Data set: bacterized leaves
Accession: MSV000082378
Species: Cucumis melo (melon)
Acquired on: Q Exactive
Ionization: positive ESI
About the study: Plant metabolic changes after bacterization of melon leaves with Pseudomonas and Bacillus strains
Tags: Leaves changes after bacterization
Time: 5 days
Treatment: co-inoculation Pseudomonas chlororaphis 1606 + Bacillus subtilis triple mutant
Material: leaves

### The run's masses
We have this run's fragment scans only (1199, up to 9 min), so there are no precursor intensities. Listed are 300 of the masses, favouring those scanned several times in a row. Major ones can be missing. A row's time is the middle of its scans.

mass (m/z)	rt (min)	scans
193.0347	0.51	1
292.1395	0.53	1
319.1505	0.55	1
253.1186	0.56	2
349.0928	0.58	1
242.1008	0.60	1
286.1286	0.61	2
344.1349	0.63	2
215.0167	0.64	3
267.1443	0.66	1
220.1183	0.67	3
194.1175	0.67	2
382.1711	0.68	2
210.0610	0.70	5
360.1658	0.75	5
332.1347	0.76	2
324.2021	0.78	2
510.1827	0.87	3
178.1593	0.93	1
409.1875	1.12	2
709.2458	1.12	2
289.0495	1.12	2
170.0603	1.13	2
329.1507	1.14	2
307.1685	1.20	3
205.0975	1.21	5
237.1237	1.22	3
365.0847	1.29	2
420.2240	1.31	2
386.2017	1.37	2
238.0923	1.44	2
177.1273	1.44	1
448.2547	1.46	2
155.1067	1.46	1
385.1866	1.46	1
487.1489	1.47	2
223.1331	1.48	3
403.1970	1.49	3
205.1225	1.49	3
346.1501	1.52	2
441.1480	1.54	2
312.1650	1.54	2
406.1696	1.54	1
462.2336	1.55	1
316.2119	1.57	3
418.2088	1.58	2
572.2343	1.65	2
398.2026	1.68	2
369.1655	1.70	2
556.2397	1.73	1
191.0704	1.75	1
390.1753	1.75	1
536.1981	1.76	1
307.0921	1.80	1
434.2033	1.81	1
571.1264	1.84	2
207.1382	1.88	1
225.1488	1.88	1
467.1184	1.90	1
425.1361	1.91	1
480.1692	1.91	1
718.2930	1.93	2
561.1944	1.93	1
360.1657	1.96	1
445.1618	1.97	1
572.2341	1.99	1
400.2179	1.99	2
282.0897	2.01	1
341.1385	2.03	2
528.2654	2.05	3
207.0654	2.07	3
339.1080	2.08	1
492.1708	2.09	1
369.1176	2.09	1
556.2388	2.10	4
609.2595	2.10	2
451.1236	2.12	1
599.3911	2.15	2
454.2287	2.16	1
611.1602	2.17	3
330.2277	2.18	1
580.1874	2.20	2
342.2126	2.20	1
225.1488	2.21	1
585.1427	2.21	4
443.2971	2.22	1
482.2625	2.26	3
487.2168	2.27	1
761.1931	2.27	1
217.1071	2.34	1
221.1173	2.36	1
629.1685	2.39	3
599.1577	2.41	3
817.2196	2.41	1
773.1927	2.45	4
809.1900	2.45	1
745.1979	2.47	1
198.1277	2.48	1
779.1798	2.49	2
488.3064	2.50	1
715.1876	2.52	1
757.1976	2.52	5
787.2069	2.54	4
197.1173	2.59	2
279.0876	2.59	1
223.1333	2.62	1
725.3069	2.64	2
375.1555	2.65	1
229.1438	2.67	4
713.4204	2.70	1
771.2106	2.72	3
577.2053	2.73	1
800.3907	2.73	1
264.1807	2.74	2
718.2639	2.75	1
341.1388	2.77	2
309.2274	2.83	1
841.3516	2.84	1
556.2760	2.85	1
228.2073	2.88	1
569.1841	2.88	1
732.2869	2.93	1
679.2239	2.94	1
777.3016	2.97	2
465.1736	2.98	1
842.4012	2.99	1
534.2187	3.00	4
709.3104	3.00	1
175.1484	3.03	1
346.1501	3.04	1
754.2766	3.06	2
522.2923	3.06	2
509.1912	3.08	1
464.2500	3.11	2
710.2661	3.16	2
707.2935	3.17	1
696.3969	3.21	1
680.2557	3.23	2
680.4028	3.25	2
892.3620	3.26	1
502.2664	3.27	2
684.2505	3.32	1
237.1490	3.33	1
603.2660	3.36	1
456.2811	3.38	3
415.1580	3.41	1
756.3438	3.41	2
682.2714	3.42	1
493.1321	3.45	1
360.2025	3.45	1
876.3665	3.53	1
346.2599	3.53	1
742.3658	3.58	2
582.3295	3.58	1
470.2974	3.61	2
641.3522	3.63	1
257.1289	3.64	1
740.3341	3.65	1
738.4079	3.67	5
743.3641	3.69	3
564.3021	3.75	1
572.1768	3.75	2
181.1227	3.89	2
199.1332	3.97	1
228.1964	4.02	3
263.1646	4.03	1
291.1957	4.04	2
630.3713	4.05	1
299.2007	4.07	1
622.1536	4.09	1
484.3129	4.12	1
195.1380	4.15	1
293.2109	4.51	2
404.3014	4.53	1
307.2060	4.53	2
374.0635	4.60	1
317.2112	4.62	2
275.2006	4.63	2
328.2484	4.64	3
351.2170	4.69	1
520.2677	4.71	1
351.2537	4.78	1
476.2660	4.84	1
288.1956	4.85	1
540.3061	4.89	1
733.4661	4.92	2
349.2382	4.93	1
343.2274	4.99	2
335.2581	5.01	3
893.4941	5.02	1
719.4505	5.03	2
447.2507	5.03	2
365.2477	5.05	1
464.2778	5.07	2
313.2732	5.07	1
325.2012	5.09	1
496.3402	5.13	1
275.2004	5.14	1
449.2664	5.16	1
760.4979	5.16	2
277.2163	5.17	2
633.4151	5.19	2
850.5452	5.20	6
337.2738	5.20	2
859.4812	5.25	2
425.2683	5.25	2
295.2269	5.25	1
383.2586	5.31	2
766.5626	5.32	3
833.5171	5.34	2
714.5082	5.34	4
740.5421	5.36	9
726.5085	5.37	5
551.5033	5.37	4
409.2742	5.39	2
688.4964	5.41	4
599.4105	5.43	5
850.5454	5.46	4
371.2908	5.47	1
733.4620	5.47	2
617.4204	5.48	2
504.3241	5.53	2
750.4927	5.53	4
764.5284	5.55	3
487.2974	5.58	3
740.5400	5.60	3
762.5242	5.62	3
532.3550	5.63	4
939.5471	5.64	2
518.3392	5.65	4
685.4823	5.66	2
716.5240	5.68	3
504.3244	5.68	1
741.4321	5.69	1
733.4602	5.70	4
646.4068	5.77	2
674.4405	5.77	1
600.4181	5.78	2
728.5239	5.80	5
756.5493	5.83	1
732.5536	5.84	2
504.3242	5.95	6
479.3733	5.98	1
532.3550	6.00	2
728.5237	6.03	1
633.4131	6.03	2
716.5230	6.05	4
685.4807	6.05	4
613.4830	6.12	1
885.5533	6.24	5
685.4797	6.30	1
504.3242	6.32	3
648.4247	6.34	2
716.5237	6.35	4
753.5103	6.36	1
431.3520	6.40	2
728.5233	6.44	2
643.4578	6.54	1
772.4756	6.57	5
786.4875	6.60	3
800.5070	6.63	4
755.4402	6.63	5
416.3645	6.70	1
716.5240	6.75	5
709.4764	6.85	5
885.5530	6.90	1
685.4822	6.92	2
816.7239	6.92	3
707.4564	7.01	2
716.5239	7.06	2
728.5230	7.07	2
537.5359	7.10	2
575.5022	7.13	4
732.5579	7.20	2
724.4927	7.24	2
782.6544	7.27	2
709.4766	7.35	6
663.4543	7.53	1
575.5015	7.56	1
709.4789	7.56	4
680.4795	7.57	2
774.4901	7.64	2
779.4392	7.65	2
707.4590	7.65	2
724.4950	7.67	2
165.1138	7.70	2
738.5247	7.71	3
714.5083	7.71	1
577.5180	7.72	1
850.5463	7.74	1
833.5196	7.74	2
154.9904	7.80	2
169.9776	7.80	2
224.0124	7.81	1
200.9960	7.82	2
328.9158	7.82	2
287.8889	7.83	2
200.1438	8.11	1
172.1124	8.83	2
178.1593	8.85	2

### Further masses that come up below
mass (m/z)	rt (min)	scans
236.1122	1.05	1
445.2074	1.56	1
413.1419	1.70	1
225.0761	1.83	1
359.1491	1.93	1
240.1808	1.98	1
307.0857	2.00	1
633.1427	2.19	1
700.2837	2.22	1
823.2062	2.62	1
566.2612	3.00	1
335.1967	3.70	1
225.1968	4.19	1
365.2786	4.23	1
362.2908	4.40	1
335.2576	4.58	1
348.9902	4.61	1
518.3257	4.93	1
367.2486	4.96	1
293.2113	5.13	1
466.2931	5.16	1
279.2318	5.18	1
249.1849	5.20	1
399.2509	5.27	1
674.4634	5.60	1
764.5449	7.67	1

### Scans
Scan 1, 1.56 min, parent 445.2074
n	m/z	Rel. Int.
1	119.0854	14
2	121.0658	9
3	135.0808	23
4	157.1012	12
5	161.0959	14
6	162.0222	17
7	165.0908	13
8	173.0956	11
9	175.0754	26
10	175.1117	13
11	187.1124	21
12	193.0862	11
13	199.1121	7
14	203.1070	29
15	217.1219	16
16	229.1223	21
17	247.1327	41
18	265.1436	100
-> [M+H]+ of C21H32O10; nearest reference CC(C=CC1(O)C2(C)COC1(C)CC(OC1OC(CO)C(O)C(O)C1O)C2)=CC(=O)O, or a close isomer.
Peaks:
119.0854: C9H11+
121.0658: C8H9O+
135.0808: C9H11O+
157.1012: C12H13+
161.0959: C11H13O+
173.0956: C12H13O+
175.0754: C11H11O2+
187.1124: C13H15O+
193.0862: C11H13O3+
199.1121: C14H15O+
217.1219: C14H17O2+
229.1223: C15H17O2+
247.1327: C15H19O3+
265.1436: C15H21O4+

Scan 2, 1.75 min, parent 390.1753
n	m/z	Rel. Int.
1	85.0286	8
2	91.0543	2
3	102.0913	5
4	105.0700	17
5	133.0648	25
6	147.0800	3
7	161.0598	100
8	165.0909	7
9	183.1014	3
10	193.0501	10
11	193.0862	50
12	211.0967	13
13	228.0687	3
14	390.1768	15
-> Tentative: Syringin (C17H24O9, [M+NH4]+), COc1cc(C=CCO)cc(OC)c1OC1OC(CO)C(O)C(O)C1O, or a close isomer.
Peaks:
85.0286: C4H5O2+
91.0543: C7H7+
105.0700: C8H9+
133.0648: C9H9O+
161.0598: C10H9O2+
193.0862: C11H13O3+
211.0967: C11H15O4+
390.1768: C17H28NO9+ precursor

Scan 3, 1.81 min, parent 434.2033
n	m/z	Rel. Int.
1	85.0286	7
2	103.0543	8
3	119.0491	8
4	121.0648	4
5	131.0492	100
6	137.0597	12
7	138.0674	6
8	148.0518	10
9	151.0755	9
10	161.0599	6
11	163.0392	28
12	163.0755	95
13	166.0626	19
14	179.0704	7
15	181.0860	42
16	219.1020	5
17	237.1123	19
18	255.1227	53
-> [M+NH4]+ of C19H28O10; a weak lead is COc1cc(C=CCO)ccc1OC(CO)COC1OC(CO)C(O)C(O)C1O or something close to it.
Ranked candidates for C19H28O10 [M+NH4]+:
COc1cc(C=CCO)ccc1OC(CO)COC1OC(CO)C(O)C(O)C1O 28%
COc1cc(C=CCOC(CO)COC2OC(CO)C(O)C(O)C2O)ccc1O 13%
something else 59%
Peaks:
85.0286: C4H5O2+
103.0543: C8H7+
119.0491: C8H7O+
121.0648: C8H9O+
131.0492: C9H7O+
137.0597: C8H9O2+
151.0755: C9H11O2+
161.0599: C10H9O2+
163.0392: C9H7O3+
163.0755: C10H11O2+
166.0626: C9H10O3+•
179.0704: C10H11O3+
181.0860: C10H13O3+
219.1020: C13H15O3+
237.1123: C13H17O4+
255.1227: C13H19O5+

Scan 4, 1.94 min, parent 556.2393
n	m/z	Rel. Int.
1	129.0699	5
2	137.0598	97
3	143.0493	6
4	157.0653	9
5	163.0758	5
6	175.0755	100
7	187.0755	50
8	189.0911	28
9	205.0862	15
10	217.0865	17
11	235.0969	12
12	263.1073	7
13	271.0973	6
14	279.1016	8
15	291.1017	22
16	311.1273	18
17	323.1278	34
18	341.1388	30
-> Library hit: Oc1ccc(C(O)C2COC(c3ccc(OC4OC(CO)C(O)C(O)C4O)c(OC)c3)C2CO)cc1OC; C26H34O12; [M+NH4]+. Isomers are not excluded.
Peaks:
137.0598: C8H9O2+
157.0653: C11H9O+
163.0758: C10H11O2+
175.0755: C11H11O2+
187.0755: C12H11O2+
189.0911: C12H13O2+
205.0862: C12H13O3+
217.0865: C13H13O3+
271.0973: C16H15O4+
279.1016: C18H15O3+
291.1017: C19H15O3+

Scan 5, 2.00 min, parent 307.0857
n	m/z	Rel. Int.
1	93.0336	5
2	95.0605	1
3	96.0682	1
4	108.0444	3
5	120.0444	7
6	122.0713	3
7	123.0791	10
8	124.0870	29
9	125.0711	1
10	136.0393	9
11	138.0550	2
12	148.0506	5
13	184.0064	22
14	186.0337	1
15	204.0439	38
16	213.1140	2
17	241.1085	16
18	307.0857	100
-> Likely Cc1cc(C)nc(NS(=O)(=O)c2ccc(NC=O)cc2)n1 (C13H14N4O3S, [M+H]+).
Ranked candidates for C13H14N4O3S [M+H]+:
Cc1cc(C)nc(NS(=O)(=O)c2ccc(NC=O)cc2)n1 73%
something else 27%
Peaks:
93.0336: C6H5O+
108.0444: C6H6NO+
120.0444: C7H6NO+ from *c1ccc(NC=O)cc1
122.0713: C6H8N3+ from *Nc1nc(C)cc(C)n1
123.0791: C6H9N3+•
124.0870: C6H10N3+ from *Nc1nc(C)cc(C)n1
136.0393: C7H6NO2+
138.0550: C7H8NO2+
148.0506: C7H6N3O+
184.0064: C7H6NO3S+ from *S(=O)(=O)c1ccc(NC=O)cc1
204.0439: C6H10N3O3S+
213.1140: C12H13N4+ (CH2O3S lost)
241.1085: C13H13N4O+ (H2O2S lost)
307.0857: C13H15N4O3S+ precursor

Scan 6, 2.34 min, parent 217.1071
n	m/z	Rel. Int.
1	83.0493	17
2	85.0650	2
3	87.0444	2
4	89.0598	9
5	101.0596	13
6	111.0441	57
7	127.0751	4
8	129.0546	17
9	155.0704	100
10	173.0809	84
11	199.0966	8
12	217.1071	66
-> [M+H]+ of C10H16O5; best candidate, uncertain: Lactone G (AA-DEG), O=C1CCCCC(=O)OCCOCCO1.
Ranked candidates for C10H16O5 [M+H]+:
Lactone G (AA-DEG), O=C1CCCCC(=O)OCCOCCO1 62%
something else 38%
Peaks:
83.0493: C5H7O+
89.0598: C4H9O2+
101.0596: C5H9O2+
111.0441: C6H7O2+
127.0751: C7H11O2+ (C3H6O3 lost)
129.0546: C6H9O3+ (C4H8O2 lost)
155.0704: C8H11O3+ (C2H6O2 lost)
173.0809: C8H13O4+ (C2H4O lost)
199.0966: C10H15O4+ (H2O lost)
217.1071: C10H17O5+ precursor

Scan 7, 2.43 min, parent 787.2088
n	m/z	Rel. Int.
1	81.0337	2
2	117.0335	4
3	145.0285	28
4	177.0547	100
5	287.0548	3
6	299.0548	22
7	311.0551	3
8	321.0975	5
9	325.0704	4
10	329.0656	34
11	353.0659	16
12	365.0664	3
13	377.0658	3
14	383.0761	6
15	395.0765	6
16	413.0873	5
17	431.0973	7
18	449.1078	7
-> COc1cc(C=CC(=O)OCC2OC(OC3C(c4c(O)cc5oc(-c6ccc(O)c(O)c6)cc(=O)c5c4O)OC(CO)C(O)C3O)C(O)C(O)C2O)ccc1O or a close isomer (C37H38O19, [M+H]+).
Ranked candidates for C37H38O19 [M+H]+:
COc1cc(C=CC(=O)OCC2OC(OC3C(c4c(O)cc5oc(-c6ccc(O)c(O)c6)cc(=O)c5c4O)OC(CO)C(O)C3O)C(O)C(O)C2O)ccc1O 19%
7-O-(6-feruoylglucosyl)isoorientin, COc1cc(C=CC(=O)OCC2OC(Oc3cc4oc(-c5ccc(O)c(O)c5)cc(=O)c4c(O)c3C3OC(CO)C(O)C(O)C3O)C(O)C(O)C2O)ccc1O 8%
something else 73%
Peaks:
117.0335: C8H5O+
145.0285: C9H5O2+
177.0547: C10H9O3+
299.0548: C16H11O6+
321.0975: C16H17O7+
329.0656: C17H13O7+
353.0659: C19H13O7+
383.0761: C20H15O8+
395.0765: C21H15O8+
413.0873: C21H17O9+
431.0973: C21H19O10+
449.1078: C21H21O11+

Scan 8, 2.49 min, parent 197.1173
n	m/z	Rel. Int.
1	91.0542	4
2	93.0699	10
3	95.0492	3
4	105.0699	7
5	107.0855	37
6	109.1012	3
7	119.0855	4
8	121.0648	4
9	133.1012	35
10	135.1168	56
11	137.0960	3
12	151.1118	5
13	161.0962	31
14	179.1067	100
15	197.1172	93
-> C11H16O3, seen as [M+H]+. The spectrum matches Loliolide, CC1(C)CC(O)CC2(C)OC(=O)C=C12 (MSI level 2).
Peaks:
91.0542: C7H7+
93.0699: C7H9+
95.0492: C6H7O+
105.0699: C8H9+ (C3H8O3 lost)
107.0855: C8H11+ (C3H6O3 lost)
109.1012: C8H13+ (C3H4O3 lost)
119.0855: C9H11+ (C2H6O3 lost)
121.0648: C8H9O+ (C3H8O2 lost)
133.1012: C10H13+ (CH2O2 + H2O lost)
135.1168: C10H15+ (CH2O3 lost)
137.0960: C9H13O+ (C2H4O2 lost)
151.1118: C10H15O+ (CH2O2 lost)
161.0962: C11H13O+ (2 H2O lost)
179.1067: C11H15O2+ (H2O lost)
197.1172: C11H17O3+ precursor

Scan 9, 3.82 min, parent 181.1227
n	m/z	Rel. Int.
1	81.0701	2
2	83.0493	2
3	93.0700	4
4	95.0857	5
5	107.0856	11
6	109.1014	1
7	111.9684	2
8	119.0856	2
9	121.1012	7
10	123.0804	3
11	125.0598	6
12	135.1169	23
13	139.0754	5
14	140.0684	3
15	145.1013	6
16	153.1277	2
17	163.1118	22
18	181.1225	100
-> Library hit: Dihydroactinidiolide; C11H16O2; [M+H]+; CC1(C)CCCC2(C)OC(=O)C=C12.
Peaks:
81.0701: C6H9+
93.0700: C7H9+ (C4H8O2 lost)
95.0857: C7H11+ (C4H6O2 lost)
107.0856: C8H11+ (C3H6O2 lost)
109.1014: C8H13+ (C3H4O2 lost)
119.0856: C9H11+ (C2H6O2 lost)
121.1012: C9H13+ (C2H4O2 lost)
123.0804: C8H11O+ (C3H6O lost)
125.0598: C7H9O2+ (C4H8 lost)
135.1169: C10H15+ (CH2O2 lost)
139.0754: C8H11O2+ (C3H6 lost)
145.1013: C11H13+ (2 H2O lost)
153.1277: C10H17O+ (CO lost)
163.1118: C11H15O+ (H2O lost)
181.1225: C11H17O2+ precursor

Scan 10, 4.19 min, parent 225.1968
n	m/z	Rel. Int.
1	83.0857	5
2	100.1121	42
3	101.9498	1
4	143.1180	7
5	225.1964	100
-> Best structure, with high confidence: Dicyclohexylurea, O=C(NC1CCCCC1)NC1CCCCC1 (C13H24N2O, [M+H]+).
Ranked candidates for C13H24N2O [M+H]+:
Dicyclohexylurea, O=C(NC1CCCCC1)NC1CCCCC1 98%
something else 2%
Peaks:
83.0857: C6H11+ from *C1CCCCC1
100.1121: C6H14N+ from *NC1CCCCC1
143.1180: C7H15N2O+ from *NC(=O)NC1CCCCC1
225.1964: C13H25N2O+ precursor

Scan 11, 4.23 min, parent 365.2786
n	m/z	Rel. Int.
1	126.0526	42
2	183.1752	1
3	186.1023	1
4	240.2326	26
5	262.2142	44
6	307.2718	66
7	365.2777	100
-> Lauramidopropyl betaine, CCCCCCCCCCCC(=O)NCCC[N+](C)(C)CC(=O)[O-] or a close isomer (C19H38N2O3, [M+Na]+). Likely class: Carboxylic acids and derivatives.
Peaks:
126.0526: C4H9NNaO2+
240.2326: C15H30NO+
262.2142: C15H29NNaO+
307.2718: C17H36N2NaO+ (C2H2O2 lost)
365.2777: C19H38N2NaO3+ precursor

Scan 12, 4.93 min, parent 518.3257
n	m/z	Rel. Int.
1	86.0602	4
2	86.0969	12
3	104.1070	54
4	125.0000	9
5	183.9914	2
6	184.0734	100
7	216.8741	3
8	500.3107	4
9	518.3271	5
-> Lipid: LPC 18:3 (C26H48NO7P, [M+H]+).
Peaks:
86.0969: C5H12N+
104.1070: C5H14NO+
125.0000: C2H6O4P+
184.0734: C5H15NO4P+
518.3271: C26H49NO7P+ precursor

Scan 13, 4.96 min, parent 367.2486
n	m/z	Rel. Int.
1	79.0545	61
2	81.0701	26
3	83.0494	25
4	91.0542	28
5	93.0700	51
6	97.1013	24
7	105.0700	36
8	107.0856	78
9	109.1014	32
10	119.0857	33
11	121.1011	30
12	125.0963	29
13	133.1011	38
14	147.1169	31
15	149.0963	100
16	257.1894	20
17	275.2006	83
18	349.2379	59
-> A weak lead: MG 18:4;O, C21H34O5, [M+H]+.
Peaks:
79.0545: C6H7+
81.0701: C6H9+
83.0494: C5H7O+
91.0542: C7H7+
93.0700: C7H9+
97.1013: C7H13+
105.0700: C8H9+
107.0856: C8H11+
109.1014: C8H13+
119.0857: C9H11+
121.1011: C9H13+
125.0963: C8H13O+
133.1011: C10H13+
147.1169: C11H15+
149.0963: C10H13O+
257.1894: C18H25O+
275.2006: C18H27O2+ (C3H8O3 lost)
349.2379: C21H33O4+ (H2O lost)

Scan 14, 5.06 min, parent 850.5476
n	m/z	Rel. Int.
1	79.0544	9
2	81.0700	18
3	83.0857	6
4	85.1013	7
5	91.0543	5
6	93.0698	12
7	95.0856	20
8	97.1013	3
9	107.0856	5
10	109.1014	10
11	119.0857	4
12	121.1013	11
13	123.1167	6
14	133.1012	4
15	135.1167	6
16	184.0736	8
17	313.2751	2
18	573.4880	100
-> Lipid: PI 34:3 (C43H77O13P, [M+NH4]+).
Peaks:
79.0544: C6H7+
81.0700: C6H9+
83.0857: C6H11+
85.1013: C6H13+
91.0543: C7H7+
93.0698: C7H9+
95.0856: C7H11+
107.0856: C8H11+
109.1014: C8H13+
119.0857: C9H11+
121.1013: C9H13+
123.1167: C9H15+
133.1012: C10H13+
135.1167: C10H15+
573.4880: C37H65O4+

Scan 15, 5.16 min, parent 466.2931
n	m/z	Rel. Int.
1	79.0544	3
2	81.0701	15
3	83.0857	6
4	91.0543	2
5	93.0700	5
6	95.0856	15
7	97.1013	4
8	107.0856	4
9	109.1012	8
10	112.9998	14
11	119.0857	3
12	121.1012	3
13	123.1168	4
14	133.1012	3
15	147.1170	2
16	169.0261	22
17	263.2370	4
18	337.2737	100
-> [M+NH4]+ of C22H41O7P; a weak lead is CCCCCC=CCC=CCCCCCCCC(=O)OCC(O)COP(=O)(O)OC or something close to it. Likely class: Glycerophospholipids.
Peaks:
81.0701: C6H9+
83.0857: C6H11+
93.0700: C7H9+
95.0856: C7H11+
97.1013: C7H13+
109.1012: C8H13+
112.9998: CH6O4P+
123.1168: C9H15+
169.0261: C4H10O5P+
263.2370: C18H31O+
337.2737: C21H37O3+

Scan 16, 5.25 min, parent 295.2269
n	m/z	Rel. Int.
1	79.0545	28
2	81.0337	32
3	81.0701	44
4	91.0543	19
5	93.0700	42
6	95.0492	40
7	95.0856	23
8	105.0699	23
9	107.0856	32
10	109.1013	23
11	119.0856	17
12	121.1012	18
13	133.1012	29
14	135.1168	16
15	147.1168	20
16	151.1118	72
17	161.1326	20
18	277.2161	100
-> A weak lead: FA 18:3;O, C18H30O3, [M+H]+.
Peaks:
79.0545: C6H7+
81.0337: C5H5O+
81.0701: C6H9+
91.0543: C7H7+
93.0700: C7H9+
95.0492: C6H7O+
95.0856: C7H11+
105.0699: C8H9+
107.0856: C8H11+
109.1013: C8H13+
119.0856: C9H11+
121.1012: C9H13+
133.1012: C10H13+
135.1168: C10H15+
147.1168: C11H15+
151.1118: C10H15O+
161.1326: C12H17+
277.2161: C18H29O2+ (H2O lost)

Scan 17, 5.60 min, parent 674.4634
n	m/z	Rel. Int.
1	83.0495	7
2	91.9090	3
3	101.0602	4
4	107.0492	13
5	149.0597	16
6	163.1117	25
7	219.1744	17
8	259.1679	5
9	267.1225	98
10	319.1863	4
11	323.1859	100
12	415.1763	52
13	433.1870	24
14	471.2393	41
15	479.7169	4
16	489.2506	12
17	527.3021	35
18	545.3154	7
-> Likely CC(C)(C)c1cc(CCC(=O)OCC(CO)(CO)COC(=O)CCc2cc(C(C)(C)C)c(O)c(C(C)(C)C)c2)cc(C(C)(C)C)c1O (C39H60O8, [M+NH4]+). Likely class: Benzene and substituted derivatives.
Ranked candidates for C39H60O8 [M+NH4]+:
CC(C)(C)c1cc(CCC(=O)OCC(CO)(CO)COC(=O)CCc2cc(C(C)(C)C)c(O)c(C(C)(C)C)c2)cc(C(C)(C)C)c1O 77%
something else 23%
Peaks:
83.0495: C5H7O+
107.0492: C7H7O+ hydroxybenzyl
149.0597: C9H9O2+
163.1117: C11H15O+
219.1744: C15H23O+ from *Cc1cc(C(C)(C)C)c(O)c(C(C)(C)C)c1
267.1225: C14H19O5+
323.1859: C18H27O5+
433.1870: C23H29O8+

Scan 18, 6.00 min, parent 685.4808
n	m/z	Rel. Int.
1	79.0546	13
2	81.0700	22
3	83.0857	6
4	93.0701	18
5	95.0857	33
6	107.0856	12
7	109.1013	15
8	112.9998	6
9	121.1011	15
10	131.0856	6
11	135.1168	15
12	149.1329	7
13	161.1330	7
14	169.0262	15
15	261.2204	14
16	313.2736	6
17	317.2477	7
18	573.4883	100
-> [M+H]+ of C38H69O8P; a weak lead is CCC=CCC=CCC=CCCCCCCCC(=O)OC(COC(=O)CCCCCCCCCCCCCCC)COP(=O)(O)OC or something close to it. Likely class: Glycerophospholipids.
Peaks:
79.0546: C6H7+
81.0700: C6H9+
83.0857: C6H11+
93.0701: C7H9+
95.0857: C7H11+
107.0856: C8H11+
109.1013: C8H13+
112.9998: CH6O4P+
121.1011: C9H13+
131.0856: C10H11+
135.1168: C10H15+
149.1329: C11H17+
161.1330: C12H17+
169.0262: C4H10O5P+
313.2736: C19H37O3+
317.2477: C21H33O2+
573.4883: C37H65O4+

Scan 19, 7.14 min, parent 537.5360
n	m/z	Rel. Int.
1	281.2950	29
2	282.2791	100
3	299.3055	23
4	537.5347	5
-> [M+H]+ of C34H68N2O2; probably N-[2-(hexadecanoylamino)ethyl]hexadecanamide, CCCCCCCCCCCCCCCC(=O)NCCNC(=O)CCCCCCCCCCCCCCC or a near isomer. Likely class: Fatty Acyls.
Peaks:
281.2950: C18H37N2+
282.2791: C18H36NO+
299.3055: C18H39N2O+
537.5347: C34H69N2O2+ precursor

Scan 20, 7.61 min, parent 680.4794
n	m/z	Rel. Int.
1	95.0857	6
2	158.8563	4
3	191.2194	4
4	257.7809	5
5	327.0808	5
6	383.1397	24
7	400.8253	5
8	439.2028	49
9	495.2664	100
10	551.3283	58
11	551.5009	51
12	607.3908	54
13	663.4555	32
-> Likely Tris(2,4-di-tert-butylphenyl)phosphate, CC(C)(C)c1ccc(OP(=O)(Oc2ccc(C(C)(C)C)cc2C(C)(C)C)Oc2ccc(C(C)(C)C)cc2C(C)(C)C)c(C(C)(C)C)c1 (C42H63O4P, [M+NH4]+). Likely class: Organic phosphoric acids and derivatives.
Ranked candidates for C42H63O4P [M+NH4]+:
Tris(2,4-di-tert-butylphenyl)phosphate, CC(C)(C)c1ccc(OP(=O)(Oc2ccc(C(C)(C)C)cc2C(C)(C)C)Oc2ccc(C(C)(C)C)cc2C(C)(C)C)c(C(C)(C)C)c1 82%
something else 18%
Peaks:
95.0857: C7H11+
383.1397: C22H24O4P+
439.2028: C26H32O4P+
495.2664: C30H40O4P+
551.3283: C34H48O4P+
607.3908: C38H56O4P+ (C4H11N lost)
663.4555: C42H64O4P+ (NH3 lost)

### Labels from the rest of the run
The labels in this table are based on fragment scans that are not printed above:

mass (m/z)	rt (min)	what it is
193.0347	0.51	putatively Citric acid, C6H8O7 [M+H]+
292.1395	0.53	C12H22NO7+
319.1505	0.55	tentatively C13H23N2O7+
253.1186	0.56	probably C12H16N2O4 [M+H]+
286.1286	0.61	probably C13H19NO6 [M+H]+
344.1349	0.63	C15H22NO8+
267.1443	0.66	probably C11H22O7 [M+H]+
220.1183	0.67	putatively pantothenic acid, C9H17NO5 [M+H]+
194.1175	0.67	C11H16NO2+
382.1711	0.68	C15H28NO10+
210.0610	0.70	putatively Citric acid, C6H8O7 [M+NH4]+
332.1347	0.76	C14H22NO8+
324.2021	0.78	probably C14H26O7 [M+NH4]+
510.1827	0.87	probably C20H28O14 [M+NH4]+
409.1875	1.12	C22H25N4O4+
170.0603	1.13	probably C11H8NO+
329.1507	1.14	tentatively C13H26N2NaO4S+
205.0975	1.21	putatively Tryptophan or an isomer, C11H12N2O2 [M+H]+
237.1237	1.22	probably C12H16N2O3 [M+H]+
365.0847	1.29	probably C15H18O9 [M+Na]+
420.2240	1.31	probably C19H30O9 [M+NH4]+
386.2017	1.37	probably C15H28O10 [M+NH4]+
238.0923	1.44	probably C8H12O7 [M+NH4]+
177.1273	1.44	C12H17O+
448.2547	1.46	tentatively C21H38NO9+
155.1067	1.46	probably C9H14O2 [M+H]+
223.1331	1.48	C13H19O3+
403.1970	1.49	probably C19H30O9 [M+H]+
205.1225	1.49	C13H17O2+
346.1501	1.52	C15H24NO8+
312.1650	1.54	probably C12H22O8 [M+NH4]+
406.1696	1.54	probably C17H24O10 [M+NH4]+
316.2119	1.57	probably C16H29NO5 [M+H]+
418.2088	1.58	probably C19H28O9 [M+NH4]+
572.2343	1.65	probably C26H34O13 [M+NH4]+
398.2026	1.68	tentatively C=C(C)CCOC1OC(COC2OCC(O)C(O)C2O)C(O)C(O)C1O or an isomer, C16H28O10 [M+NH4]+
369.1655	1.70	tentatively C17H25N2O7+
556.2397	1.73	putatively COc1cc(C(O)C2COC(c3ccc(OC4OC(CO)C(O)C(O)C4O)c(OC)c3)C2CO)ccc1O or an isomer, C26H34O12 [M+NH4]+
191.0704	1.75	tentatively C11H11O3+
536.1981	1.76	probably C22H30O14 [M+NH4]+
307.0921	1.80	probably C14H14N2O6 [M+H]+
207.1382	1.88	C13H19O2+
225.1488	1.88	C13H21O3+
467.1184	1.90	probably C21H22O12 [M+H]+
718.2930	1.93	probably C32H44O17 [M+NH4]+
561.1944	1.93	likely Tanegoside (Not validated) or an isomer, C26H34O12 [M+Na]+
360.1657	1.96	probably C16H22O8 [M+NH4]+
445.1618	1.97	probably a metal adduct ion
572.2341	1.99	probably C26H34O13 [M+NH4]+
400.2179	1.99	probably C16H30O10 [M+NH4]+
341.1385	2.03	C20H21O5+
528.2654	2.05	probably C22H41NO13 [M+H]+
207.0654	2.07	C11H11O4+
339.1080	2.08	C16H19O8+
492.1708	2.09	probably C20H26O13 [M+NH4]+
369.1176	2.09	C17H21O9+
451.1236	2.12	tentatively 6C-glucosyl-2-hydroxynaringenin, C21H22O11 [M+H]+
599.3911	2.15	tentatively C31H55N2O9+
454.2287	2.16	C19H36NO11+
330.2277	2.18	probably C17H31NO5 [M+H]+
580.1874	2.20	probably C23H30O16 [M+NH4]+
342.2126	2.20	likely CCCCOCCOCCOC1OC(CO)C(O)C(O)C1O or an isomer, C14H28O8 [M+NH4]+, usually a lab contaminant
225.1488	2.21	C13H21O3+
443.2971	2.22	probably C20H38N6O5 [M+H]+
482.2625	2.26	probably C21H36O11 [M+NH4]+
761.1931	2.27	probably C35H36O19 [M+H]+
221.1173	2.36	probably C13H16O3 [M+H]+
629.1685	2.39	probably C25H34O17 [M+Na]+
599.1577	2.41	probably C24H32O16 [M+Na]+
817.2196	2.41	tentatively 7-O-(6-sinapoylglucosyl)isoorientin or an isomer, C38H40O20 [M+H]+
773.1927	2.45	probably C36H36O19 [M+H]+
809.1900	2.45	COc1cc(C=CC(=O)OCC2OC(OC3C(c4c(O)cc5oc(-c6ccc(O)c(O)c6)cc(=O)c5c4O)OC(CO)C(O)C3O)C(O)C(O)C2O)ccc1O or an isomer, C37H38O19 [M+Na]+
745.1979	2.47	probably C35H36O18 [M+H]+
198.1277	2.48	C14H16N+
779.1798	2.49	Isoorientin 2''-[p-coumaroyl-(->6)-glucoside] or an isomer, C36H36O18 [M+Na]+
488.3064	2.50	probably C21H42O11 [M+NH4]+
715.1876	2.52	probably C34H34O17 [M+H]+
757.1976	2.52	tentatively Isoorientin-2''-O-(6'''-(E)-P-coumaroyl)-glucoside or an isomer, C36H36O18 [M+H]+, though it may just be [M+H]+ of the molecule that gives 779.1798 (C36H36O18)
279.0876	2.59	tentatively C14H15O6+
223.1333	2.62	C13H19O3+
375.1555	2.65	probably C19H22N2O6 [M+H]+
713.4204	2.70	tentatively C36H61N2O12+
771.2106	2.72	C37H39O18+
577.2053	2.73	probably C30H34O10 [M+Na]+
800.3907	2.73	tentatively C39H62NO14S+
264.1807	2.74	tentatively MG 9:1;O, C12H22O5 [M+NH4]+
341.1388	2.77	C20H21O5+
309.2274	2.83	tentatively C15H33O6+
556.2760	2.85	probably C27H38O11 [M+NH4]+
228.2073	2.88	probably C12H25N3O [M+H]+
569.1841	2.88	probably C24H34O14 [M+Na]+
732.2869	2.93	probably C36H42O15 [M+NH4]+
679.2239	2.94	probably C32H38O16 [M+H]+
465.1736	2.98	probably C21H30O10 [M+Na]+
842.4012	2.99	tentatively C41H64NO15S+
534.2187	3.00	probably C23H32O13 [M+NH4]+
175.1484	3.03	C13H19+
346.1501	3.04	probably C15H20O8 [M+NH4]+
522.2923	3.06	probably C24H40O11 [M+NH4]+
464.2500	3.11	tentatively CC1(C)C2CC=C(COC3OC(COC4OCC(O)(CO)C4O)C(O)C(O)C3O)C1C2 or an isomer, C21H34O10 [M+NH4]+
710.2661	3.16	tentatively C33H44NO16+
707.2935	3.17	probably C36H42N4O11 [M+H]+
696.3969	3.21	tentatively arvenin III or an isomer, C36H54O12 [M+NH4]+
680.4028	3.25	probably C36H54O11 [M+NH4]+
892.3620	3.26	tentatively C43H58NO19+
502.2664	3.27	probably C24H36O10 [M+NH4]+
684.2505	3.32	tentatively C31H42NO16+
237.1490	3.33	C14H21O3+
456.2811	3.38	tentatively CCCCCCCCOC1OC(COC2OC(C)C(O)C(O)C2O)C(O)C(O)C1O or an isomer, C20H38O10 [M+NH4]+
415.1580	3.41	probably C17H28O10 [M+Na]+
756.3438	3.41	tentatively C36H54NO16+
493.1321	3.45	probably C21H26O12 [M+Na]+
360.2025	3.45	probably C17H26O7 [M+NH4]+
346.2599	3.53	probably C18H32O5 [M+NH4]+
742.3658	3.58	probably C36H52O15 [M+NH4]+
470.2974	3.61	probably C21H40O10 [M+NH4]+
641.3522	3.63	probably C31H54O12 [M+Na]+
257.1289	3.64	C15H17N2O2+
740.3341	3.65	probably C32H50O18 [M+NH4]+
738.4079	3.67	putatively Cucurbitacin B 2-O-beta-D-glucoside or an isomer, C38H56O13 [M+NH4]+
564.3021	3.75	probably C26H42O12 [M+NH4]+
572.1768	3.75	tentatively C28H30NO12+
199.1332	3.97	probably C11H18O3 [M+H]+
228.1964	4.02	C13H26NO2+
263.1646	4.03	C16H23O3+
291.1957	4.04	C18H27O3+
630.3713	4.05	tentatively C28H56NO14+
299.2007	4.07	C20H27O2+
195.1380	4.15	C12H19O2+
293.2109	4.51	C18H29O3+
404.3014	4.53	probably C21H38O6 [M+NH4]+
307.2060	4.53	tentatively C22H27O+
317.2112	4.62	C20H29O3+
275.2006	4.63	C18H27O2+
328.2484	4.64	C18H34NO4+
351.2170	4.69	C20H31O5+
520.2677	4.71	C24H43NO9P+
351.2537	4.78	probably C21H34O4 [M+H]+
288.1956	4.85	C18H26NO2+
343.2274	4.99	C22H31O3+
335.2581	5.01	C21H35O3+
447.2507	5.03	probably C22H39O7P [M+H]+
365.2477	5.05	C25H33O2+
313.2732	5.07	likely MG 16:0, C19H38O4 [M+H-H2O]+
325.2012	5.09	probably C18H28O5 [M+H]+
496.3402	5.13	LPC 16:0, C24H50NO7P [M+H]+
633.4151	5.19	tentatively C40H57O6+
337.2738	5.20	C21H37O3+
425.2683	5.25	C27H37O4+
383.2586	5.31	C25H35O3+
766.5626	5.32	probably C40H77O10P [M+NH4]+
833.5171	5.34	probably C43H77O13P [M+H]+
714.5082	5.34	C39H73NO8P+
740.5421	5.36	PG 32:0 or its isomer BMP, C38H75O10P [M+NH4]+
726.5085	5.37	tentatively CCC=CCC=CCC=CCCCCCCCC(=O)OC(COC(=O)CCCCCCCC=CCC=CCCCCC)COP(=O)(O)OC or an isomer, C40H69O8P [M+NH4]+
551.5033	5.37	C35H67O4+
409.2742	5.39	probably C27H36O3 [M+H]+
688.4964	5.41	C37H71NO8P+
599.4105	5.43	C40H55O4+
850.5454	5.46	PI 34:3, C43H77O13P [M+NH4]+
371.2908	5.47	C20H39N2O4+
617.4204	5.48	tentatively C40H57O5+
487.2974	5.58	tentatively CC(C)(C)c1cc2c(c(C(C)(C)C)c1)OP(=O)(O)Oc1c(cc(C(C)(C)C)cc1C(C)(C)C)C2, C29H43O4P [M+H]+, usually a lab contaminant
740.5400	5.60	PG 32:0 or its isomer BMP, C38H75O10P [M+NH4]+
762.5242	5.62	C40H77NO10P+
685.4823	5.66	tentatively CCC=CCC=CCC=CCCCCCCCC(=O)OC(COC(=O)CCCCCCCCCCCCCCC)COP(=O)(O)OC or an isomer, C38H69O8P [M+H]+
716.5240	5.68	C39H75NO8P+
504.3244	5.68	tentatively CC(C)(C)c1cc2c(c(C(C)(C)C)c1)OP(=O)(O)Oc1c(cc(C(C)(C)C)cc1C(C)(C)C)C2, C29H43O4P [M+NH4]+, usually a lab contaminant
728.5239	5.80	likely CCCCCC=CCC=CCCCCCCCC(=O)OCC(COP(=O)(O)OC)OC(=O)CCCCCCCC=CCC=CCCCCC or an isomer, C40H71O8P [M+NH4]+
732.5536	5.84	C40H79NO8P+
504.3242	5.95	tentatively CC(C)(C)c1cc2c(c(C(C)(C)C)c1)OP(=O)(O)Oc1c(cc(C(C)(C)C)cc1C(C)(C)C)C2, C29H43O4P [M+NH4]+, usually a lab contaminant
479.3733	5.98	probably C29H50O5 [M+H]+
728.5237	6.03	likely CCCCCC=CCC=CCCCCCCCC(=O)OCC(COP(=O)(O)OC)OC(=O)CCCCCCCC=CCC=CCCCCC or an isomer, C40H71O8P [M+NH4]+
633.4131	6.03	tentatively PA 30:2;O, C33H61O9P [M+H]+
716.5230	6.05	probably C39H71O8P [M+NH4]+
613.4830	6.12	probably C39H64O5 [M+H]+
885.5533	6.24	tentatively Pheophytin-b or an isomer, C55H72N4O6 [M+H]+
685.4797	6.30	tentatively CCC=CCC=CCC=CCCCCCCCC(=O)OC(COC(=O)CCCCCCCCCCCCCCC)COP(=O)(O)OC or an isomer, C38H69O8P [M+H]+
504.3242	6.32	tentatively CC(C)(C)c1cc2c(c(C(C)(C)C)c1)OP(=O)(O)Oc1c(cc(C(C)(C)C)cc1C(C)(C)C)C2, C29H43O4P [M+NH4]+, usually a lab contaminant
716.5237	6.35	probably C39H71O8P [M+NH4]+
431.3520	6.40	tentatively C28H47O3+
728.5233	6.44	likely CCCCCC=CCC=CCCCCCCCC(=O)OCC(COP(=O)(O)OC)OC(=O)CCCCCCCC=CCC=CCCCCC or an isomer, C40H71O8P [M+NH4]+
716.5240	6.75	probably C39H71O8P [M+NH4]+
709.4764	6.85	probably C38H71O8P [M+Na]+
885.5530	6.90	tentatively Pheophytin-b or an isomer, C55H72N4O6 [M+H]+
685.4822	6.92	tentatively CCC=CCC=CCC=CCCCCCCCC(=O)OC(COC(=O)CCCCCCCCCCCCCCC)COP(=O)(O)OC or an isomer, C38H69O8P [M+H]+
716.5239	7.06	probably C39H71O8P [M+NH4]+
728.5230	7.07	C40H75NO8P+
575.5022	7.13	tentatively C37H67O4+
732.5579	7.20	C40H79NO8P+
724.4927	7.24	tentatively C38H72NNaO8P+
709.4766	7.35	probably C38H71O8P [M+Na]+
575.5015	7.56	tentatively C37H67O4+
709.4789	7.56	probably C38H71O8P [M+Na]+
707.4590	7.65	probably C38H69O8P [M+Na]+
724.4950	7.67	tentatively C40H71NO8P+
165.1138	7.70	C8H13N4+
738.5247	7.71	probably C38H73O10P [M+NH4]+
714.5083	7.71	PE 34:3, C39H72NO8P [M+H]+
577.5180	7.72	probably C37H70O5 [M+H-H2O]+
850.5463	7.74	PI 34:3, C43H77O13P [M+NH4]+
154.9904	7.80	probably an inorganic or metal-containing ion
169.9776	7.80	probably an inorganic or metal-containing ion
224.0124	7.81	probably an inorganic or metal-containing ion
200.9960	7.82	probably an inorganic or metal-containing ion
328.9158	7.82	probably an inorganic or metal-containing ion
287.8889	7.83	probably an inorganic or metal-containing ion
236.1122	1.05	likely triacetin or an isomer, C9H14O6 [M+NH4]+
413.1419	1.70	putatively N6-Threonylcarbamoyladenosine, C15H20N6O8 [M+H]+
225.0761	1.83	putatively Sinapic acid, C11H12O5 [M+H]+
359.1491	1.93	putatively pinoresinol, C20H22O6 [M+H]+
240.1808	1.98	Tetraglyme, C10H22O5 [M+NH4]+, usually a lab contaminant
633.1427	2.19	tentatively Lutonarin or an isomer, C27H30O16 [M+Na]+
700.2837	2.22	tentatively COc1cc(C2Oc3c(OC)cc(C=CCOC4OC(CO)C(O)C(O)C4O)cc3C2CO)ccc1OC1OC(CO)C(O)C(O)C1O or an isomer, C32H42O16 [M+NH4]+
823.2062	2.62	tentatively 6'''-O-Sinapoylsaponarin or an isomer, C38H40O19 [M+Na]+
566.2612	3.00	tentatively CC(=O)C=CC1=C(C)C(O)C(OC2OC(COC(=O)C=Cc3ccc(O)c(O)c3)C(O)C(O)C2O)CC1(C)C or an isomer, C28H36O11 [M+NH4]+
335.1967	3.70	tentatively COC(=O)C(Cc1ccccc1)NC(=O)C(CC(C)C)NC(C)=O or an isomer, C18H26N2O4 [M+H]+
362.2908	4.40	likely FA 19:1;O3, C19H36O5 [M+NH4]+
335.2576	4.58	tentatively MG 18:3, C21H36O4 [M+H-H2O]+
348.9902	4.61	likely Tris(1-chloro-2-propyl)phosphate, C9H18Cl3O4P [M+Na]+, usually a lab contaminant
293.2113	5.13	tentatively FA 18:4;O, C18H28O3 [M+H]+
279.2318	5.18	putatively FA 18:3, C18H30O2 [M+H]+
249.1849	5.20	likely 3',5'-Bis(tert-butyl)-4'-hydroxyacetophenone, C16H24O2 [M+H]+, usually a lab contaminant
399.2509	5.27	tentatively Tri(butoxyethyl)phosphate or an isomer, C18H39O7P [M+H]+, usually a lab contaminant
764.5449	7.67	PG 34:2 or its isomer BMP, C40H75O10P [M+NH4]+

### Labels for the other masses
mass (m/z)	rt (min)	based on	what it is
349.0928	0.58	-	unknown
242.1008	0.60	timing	probably [M+Na]+ of the molecule that gives 220.1183 (putatively pantothenic acid)
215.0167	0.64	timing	probably [M+Na]+ of the molecule that gives 210.0610 (putatively Citric acid)
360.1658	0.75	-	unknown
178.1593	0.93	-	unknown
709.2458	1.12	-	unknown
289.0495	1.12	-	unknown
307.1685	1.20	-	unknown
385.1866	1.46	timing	probably [M+H-H2O]+ of the molecule that gives 403.1970 (C19H30O9)
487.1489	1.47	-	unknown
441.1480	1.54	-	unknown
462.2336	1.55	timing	probably [M+NH4]+ of the molecule that gives 445.2074 (C21H32O10)
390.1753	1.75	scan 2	tentatively Syringin or an isomer, C17H24O9 [M+NH4]+
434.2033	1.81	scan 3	tentatively COc1cc(C=CCO)ccc1OC(CO)COC1OC(CO)C(O)C(O)C1O or an isomer, C19H28O10 [M+NH4]+
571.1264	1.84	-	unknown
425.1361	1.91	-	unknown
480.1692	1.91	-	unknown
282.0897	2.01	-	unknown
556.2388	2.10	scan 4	putatively COc1cc(C(O)C2COC(c3ccc(OC4OC(CO)C(O)C(O)C4O)c(OC)c3)C2CO)ccc1O or an isomer, C26H34O12 [M+NH4]+
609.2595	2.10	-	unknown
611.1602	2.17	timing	probably [M+H]+ of the molecule that gives 633.1427 (tentatively Lutonarin or an isomer)
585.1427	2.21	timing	probably [M+Na]+ of the molecule that gives 580.1874 (C23H30O16)
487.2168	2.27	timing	probably [M+Na]+ of the molecule that gives 482.2625 (C21H36O11)
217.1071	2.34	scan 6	tentatively Lactone G (AA-DEG), C10H16O5 [M+H]+, usually a lab contaminant
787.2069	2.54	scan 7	COc1cc(C=CC(=O)OCC2OC(OC3C(c4c(O)cc5oc(-c6ccc(O)c(O)c6)cc(=O)c5c4O)OC(CO)C(O)C3O)C(O)C(O)C2O)ccc1O or an isomer, C37H38O19 [M+H]+
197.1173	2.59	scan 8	putatively Loliolide, C11H16O3 [M+H]+
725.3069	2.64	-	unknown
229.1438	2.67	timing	probably [M+H-H2O]+ of the molecule that gives 264.1807 (tentatively MG 9:1;O)
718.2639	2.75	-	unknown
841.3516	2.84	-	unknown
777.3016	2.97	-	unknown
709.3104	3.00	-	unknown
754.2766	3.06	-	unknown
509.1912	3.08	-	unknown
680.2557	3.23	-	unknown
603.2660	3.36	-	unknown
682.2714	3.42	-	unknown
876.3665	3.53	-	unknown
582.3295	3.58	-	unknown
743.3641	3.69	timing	probably [M+Na]+ of the molecule that gives 738.4079 (putatively Cucurbitacin B 2-O-beta-D-glucoside or an isomer)
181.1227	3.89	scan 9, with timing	putatively Dihydroactinidiolide, C11H16O2 [M+H]+, though it may just be [M+H-H2O]+ of the molecule that gives 199.1332 (C11H18O3)
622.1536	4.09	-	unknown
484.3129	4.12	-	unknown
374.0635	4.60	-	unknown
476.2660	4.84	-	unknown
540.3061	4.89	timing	probably [M+Na]+ of the molecule that gives 518.3257 (LPC 18:3)
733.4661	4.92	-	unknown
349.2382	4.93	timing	probably [M+H-H2O]+ of the molecule that gives 367.2486 (tentatively MG 18:4;O)
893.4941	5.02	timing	probably [2M+H]+ of the molecule that gives 447.2507 (C22H39O7P)
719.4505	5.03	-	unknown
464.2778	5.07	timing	probably [M+NH4]+ of the molecule that gives 447.2507 (C22H39O7P)
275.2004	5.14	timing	probably [M+H-H2O]+ of the molecule that gives 293.2113 (tentatively FA 18:4;O)
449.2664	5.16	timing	probably [M+H]+ of the molecule that gives 466.2931 (tentatively CCCCCC=CCC=CCCCCCCCC(=O)OCC(O)COP(=O)(O)OC or an isomer)
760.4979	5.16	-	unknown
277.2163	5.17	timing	probably [M+H-H2O]+ of the molecule that gives 295.2269 (tentatively FA 18:3;O)
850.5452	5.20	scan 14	PI 34:3, C43H77O13P [M+NH4]+
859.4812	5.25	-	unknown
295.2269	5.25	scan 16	tentatively FA 18:3;O, C18H30O3 [M+H]+
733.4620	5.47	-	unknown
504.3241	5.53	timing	probably [M+NH4]+ of the molecule that gives 487.2974 (C29H43O4P), usually a lab contaminant
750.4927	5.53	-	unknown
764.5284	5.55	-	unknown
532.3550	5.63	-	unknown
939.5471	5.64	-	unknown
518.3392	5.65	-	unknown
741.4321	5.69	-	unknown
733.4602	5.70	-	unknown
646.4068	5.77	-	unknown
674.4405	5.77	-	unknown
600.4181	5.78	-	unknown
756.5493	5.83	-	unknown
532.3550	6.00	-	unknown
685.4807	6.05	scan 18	tentatively CCC=CCC=CCC=CCCCCCCCC(=O)OC(COC(=O)CCCCCCCCCCCCCCC)COP(=O)(O)OC or an isomer, C38H69O8P [M+H]+
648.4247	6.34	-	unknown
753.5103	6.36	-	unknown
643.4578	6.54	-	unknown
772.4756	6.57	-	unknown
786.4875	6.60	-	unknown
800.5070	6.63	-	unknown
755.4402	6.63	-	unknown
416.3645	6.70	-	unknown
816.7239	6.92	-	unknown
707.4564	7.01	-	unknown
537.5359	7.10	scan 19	likely N-[2-(hexadecanoylamino)ethyl]hexadecanamide or an isomer, C34H68N2O2 [M+H]+, usually a lab contaminant
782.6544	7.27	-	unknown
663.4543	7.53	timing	probably [M+H]+ of the molecule that gives 680.4795 (likely Tris(2,4-di-tert-butylphenyl)phosphate), usually a lab contaminant
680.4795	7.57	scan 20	likely Tris(2,4-di-tert-butylphenyl)phosphate, C42H63O4P [M+NH4]+, usually a lab contaminant
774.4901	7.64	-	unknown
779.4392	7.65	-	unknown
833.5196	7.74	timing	probably [M+H]+ of the molecule that gives 850.5463 (PI 34:3)
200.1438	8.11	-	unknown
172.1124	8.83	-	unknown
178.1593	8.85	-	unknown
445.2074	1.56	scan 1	tentatively CC(C=CC1(O)C2(C)COC1(C)CC(OC1OC(CO)C(O)C(O)C1O)C2)=CC(=O)O or an isomer, C21H32O10 [M+H]+
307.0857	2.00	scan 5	likely Cc1cc(C)nc(NS(=O)(=O)c2ccc(NC=O)cc2)n1, C13H14N4O3S [M+H]+
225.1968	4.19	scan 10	Dicyclohexylurea, C13H24N2O [M+H]+, usually a lab contaminant
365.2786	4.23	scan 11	Lauramidopropyl betaine or an isomer, C19H38N2O3 [M+Na]+, usually a lab contaminant
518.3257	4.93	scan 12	LPC 18:3, C26H48NO7P [M+H]+
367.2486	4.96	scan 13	tentatively MG 18:4;O, C21H34O5 [M+H]+
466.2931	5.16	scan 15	tentatively CCCCCC=CCC=CCCCCCCCC(=O)OCC(O)COP(=O)(O)OC or an isomer, C22H41O7P [M+NH4]+
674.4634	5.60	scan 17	likely CC(C)(C)c1cc(CCC(=O)OCC(CO)(CO)COC(=O)CCc2cc(C(C)(C)C)c(O)c(C(C)(C)C)c2)cc(C(C)(C)C)c1O, C39H60O8 [M+NH4]+, usually a lab contaminant

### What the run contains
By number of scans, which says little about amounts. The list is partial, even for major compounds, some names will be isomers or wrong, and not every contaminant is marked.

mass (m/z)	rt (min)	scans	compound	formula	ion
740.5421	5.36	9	PG 32:0 or its isomer BMP	C38H75O10P	[M+NH4]+
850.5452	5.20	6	PI 34:3	C43H77O13P	[M+NH4]+
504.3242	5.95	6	tentatively CC(C)(C)c1cc2c(c(C(C)(C)C)c1)OP(=O)(O)Oc1c(cc(C(C)(C)C)cc1C(C)(C)C)C2, usually a lab contaminant	C29H43O4P	[M+NH4]+
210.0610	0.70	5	putatively Citric acid	C6H8O7	[M+NH4]+
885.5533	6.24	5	tentatively Pheophytin-b or an isomer	C55H72N4O6	[M+H]+
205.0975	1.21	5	putatively Tryptophan or an isomer	C11H12N2O2	[M+H]+
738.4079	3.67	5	putatively Cucurbitacin B 2-O-beta-D-glucoside or an isomer	C38H56O13	[M+NH4]+
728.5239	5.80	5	likely CCCCCC=CCC=CCCCCCCCC(=O)OCC(COP(=O)(O)OC)OC(=O)CCCCCCCC=CCC=CCCCCC or an isomer	C40H71O8P	[M+NH4]+
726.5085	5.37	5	tentatively CCC=CCC=CCC=CCCCCCCCC(=O)OC(COC(=O)CCCCCCCC=CCC=CCCCCC)COP(=O)(O)OC or an isomer	C40H69O8P	[M+NH4]+
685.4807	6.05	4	tentatively CCC=CCC=CCC=CCCCCCCCC(=O)OC(COC(=O)CCCCCCCCCCCCCCC)COP(=O)(O)OC or an isomer	C38H69O8P	[M+H]+
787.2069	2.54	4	COc1cc(C=CC(=O)OCC2OC(OC3C(c4c(O)cc5oc(-c6ccc(O)c(O)c6)cc(=O)c5c4O)OC(CO)C(O)C3O)C(O)C(O)C2O)ccc1O or an isomer	C37H38O19	[M+H]+
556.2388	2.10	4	putatively COc1cc(C(O)C2COC(c3ccc(OC4OC(CO)C(O)C(O)C4O)c(OC)c3)C2CO)ccc1O or an isomer	C26H34O12	[M+NH4]+
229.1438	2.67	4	tentatively MG 9:1;O	C12H22O5	probably [M+H-H2O]+
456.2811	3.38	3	tentatively CCCCCCCCOC1OC(COC2OC(C)C(O)C(O)C2O)C(O)C(O)C1O or an isomer	C20H38O10	[M+NH4]+
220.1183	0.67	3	putatively pantothenic acid	C9H17NO5	[M+H]+
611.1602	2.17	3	tentatively Lutonarin or an isomer	C27H30O16	probably [M+H]+
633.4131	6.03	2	tentatively PA 30:2;O	C33H61O9P	[M+H]+
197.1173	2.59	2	putatively Loliolide	C11H16O3	[M+H]+
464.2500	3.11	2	tentatively CC1(C)C2CC=C(COC3OC(COC4OCC(O)(CO)C4O)C(O)C(O)C3O)C1C2 or an isomer	C21H34O10	[M+NH4]+
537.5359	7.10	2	likely N-[2-(hexadecanoylamino)ethyl]hexadecanamide or an isomer, usually a lab contaminant	C34H68N2O2	[M+H]+
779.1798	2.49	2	Isoorientin 2''-[p-coumaroyl-(->6)-glucoside] or an isomer	C36H36O18	[M+Na]+
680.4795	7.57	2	likely Tris(2,4-di-tert-butylphenyl)phosphate, usually a lab contaminant	C42H63O4P	[M+NH4]+
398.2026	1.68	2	tentatively C=C(C)CCOC1OC(COC2OCC(O)C(O)C2O)C(O)C(O)C1O or an isomer	C16H28O10	[M+NH4]+
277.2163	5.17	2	tentatively FA 18:3;O	C18H30O3	probably [M+H-H2O]+
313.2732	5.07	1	likely MG 16:0	C19H38O4	[M+H-H2O]+
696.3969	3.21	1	tentatively arvenin III or an isomer	C36H54O12	[M+NH4]+
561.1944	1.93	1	likely Tanegoside (Not validated) or an isomer	C26H34O12	[M+Na]+
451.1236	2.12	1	tentatively 6C-glucosyl-2-hydroxynaringenin	C21H22O11	[M+H]+
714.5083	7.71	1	PE 34:3	C39H72NO8P	[M+H]+
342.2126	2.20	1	likely CCCCOCCOCCOC1OC(CO)C(O)C(O)C1O or an isomer, usually a lab contaminant	C14H28O8	[M+NH4]+
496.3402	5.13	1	LPC 16:0	C24H50NO7P	[M+H]+
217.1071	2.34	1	tentatively Lactone G (AA-DEG), usually a lab contaminant	C10H16O5	[M+H]+
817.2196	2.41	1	tentatively 7-O-(6-sinapoylglucosyl)isoorientin or an isomer	C38H40O20	[M+H]+
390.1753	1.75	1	tentatively Syringin or an isomer	C17H24O9	[M+NH4]+
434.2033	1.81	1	tentatively COc1cc(C=CCO)ccc1OC(CO)COC1OC(CO)C(O)C(O)C1O or an isomer	C19H28O10	[M+NH4]+
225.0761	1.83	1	putatively Sinapic acid	C11H12O5	[M+H]+
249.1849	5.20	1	likely 3',5'-Bis(tert-butyl)-4'-hydroxyacetophenone, usually a lab contaminant	C16H24O2	[M+H]+
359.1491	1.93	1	putatively pinoresinol	C20H22O6	[M+H]+
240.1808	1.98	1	Tetraglyme, usually a lab contaminant	C10H22O5	[M+NH4]+
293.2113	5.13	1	tentatively FA 18:4;O	C18H28O3	[M+H]+
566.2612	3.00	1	tentatively CC(=O)C=CC1=C(C)C(O)C(OC2OC(COC(=O)C=Cc3ccc(O)c(O)c3)C(O)C(O)C2O)CC1(C)C or an isomer	C28H36O11	[M+NH4]+
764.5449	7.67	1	PG 34:2 or its isomer BMP	C40H75O10P	[M+NH4]+
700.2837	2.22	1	tentatively COc1cc(C2Oc3c(OC)cc(C=CCOC4OC(CO)C(O)C(O)C4O)cc3C2CO)ccc1OC1OC(CO)C(O)C(O)C1O or an isomer	C32H42O16	[M+NH4]+
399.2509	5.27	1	tentatively Tri(butoxyethyl)phosphate or an isomer, usually a lab contaminant	C18H39O7P	[M+H]+
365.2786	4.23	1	Lauramidopropyl betaine or an isomer, usually a lab contaminant	C19H38N2O3	[M+Na]+
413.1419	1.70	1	putatively N6-Threonylcarbamoyladenosine	C15H20N6O8	[M+H]+
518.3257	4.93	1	LPC 18:3	C26H48NO7P	[M+H]+
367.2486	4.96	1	tentatively MG 18:4;O	C21H34O5	[M+H]+
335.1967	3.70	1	tentatively COC(=O)C(Cc1ccccc1)NC(=O)C(CC(C)C)NC(C)=O or an isomer	C18H26N2O4	[M+H]+
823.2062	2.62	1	tentatively 6'''-O-Sinapoylsaponarin or an isomer	C38H40O19	[M+Na]+
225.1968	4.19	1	Dicyclohexylurea, usually a lab contaminant	C13H24N2O	[M+H]+
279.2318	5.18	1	putatively FA 18:3	C18H30O2	[M+H]+
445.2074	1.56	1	tentatively CC(C=CC1(O)C2(C)COC1(C)CC(OC1OC(CO)C(O)C(O)C1O)C2)=CC(=O)O or an isomer	C21H32O10	[M+H]+
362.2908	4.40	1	likely FA 19:1;O3	C19H36O5	[M+NH4]+
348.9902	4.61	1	likely Tris(1-chloro-2-propyl)phosphate, usually a lab contaminant	C9H18Cl3O4P	[M+Na]+
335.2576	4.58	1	tentatively MG 18:3	C21H36O4	[M+H-H2O]+
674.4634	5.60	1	likely CC(C)(C)c1cc(CCC(=O)OCC(CO)(CO)COC(=O)CCc2cc(C(C)(C)C)c(O)c(C(C)(C)C)c2)cc(C(C)(C)C)c1O, usually a lab contaminant	C39H60O8	[M+NH4]+
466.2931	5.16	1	tentatively CCCCCC=CCC=CCCCCCCCC(=O)OCC(O)COP(=O)(O)OC or an isomer	C22H41O7P	[M+NH4]+
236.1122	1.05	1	likely triacetin or an isomer	C9H14O6	[M+NH4]+
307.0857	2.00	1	likely Cc1cc(C)nc(NS(=O)(=O)c2ccc(NC=O)cc2)n1	C13H14N4O3S	[M+H]+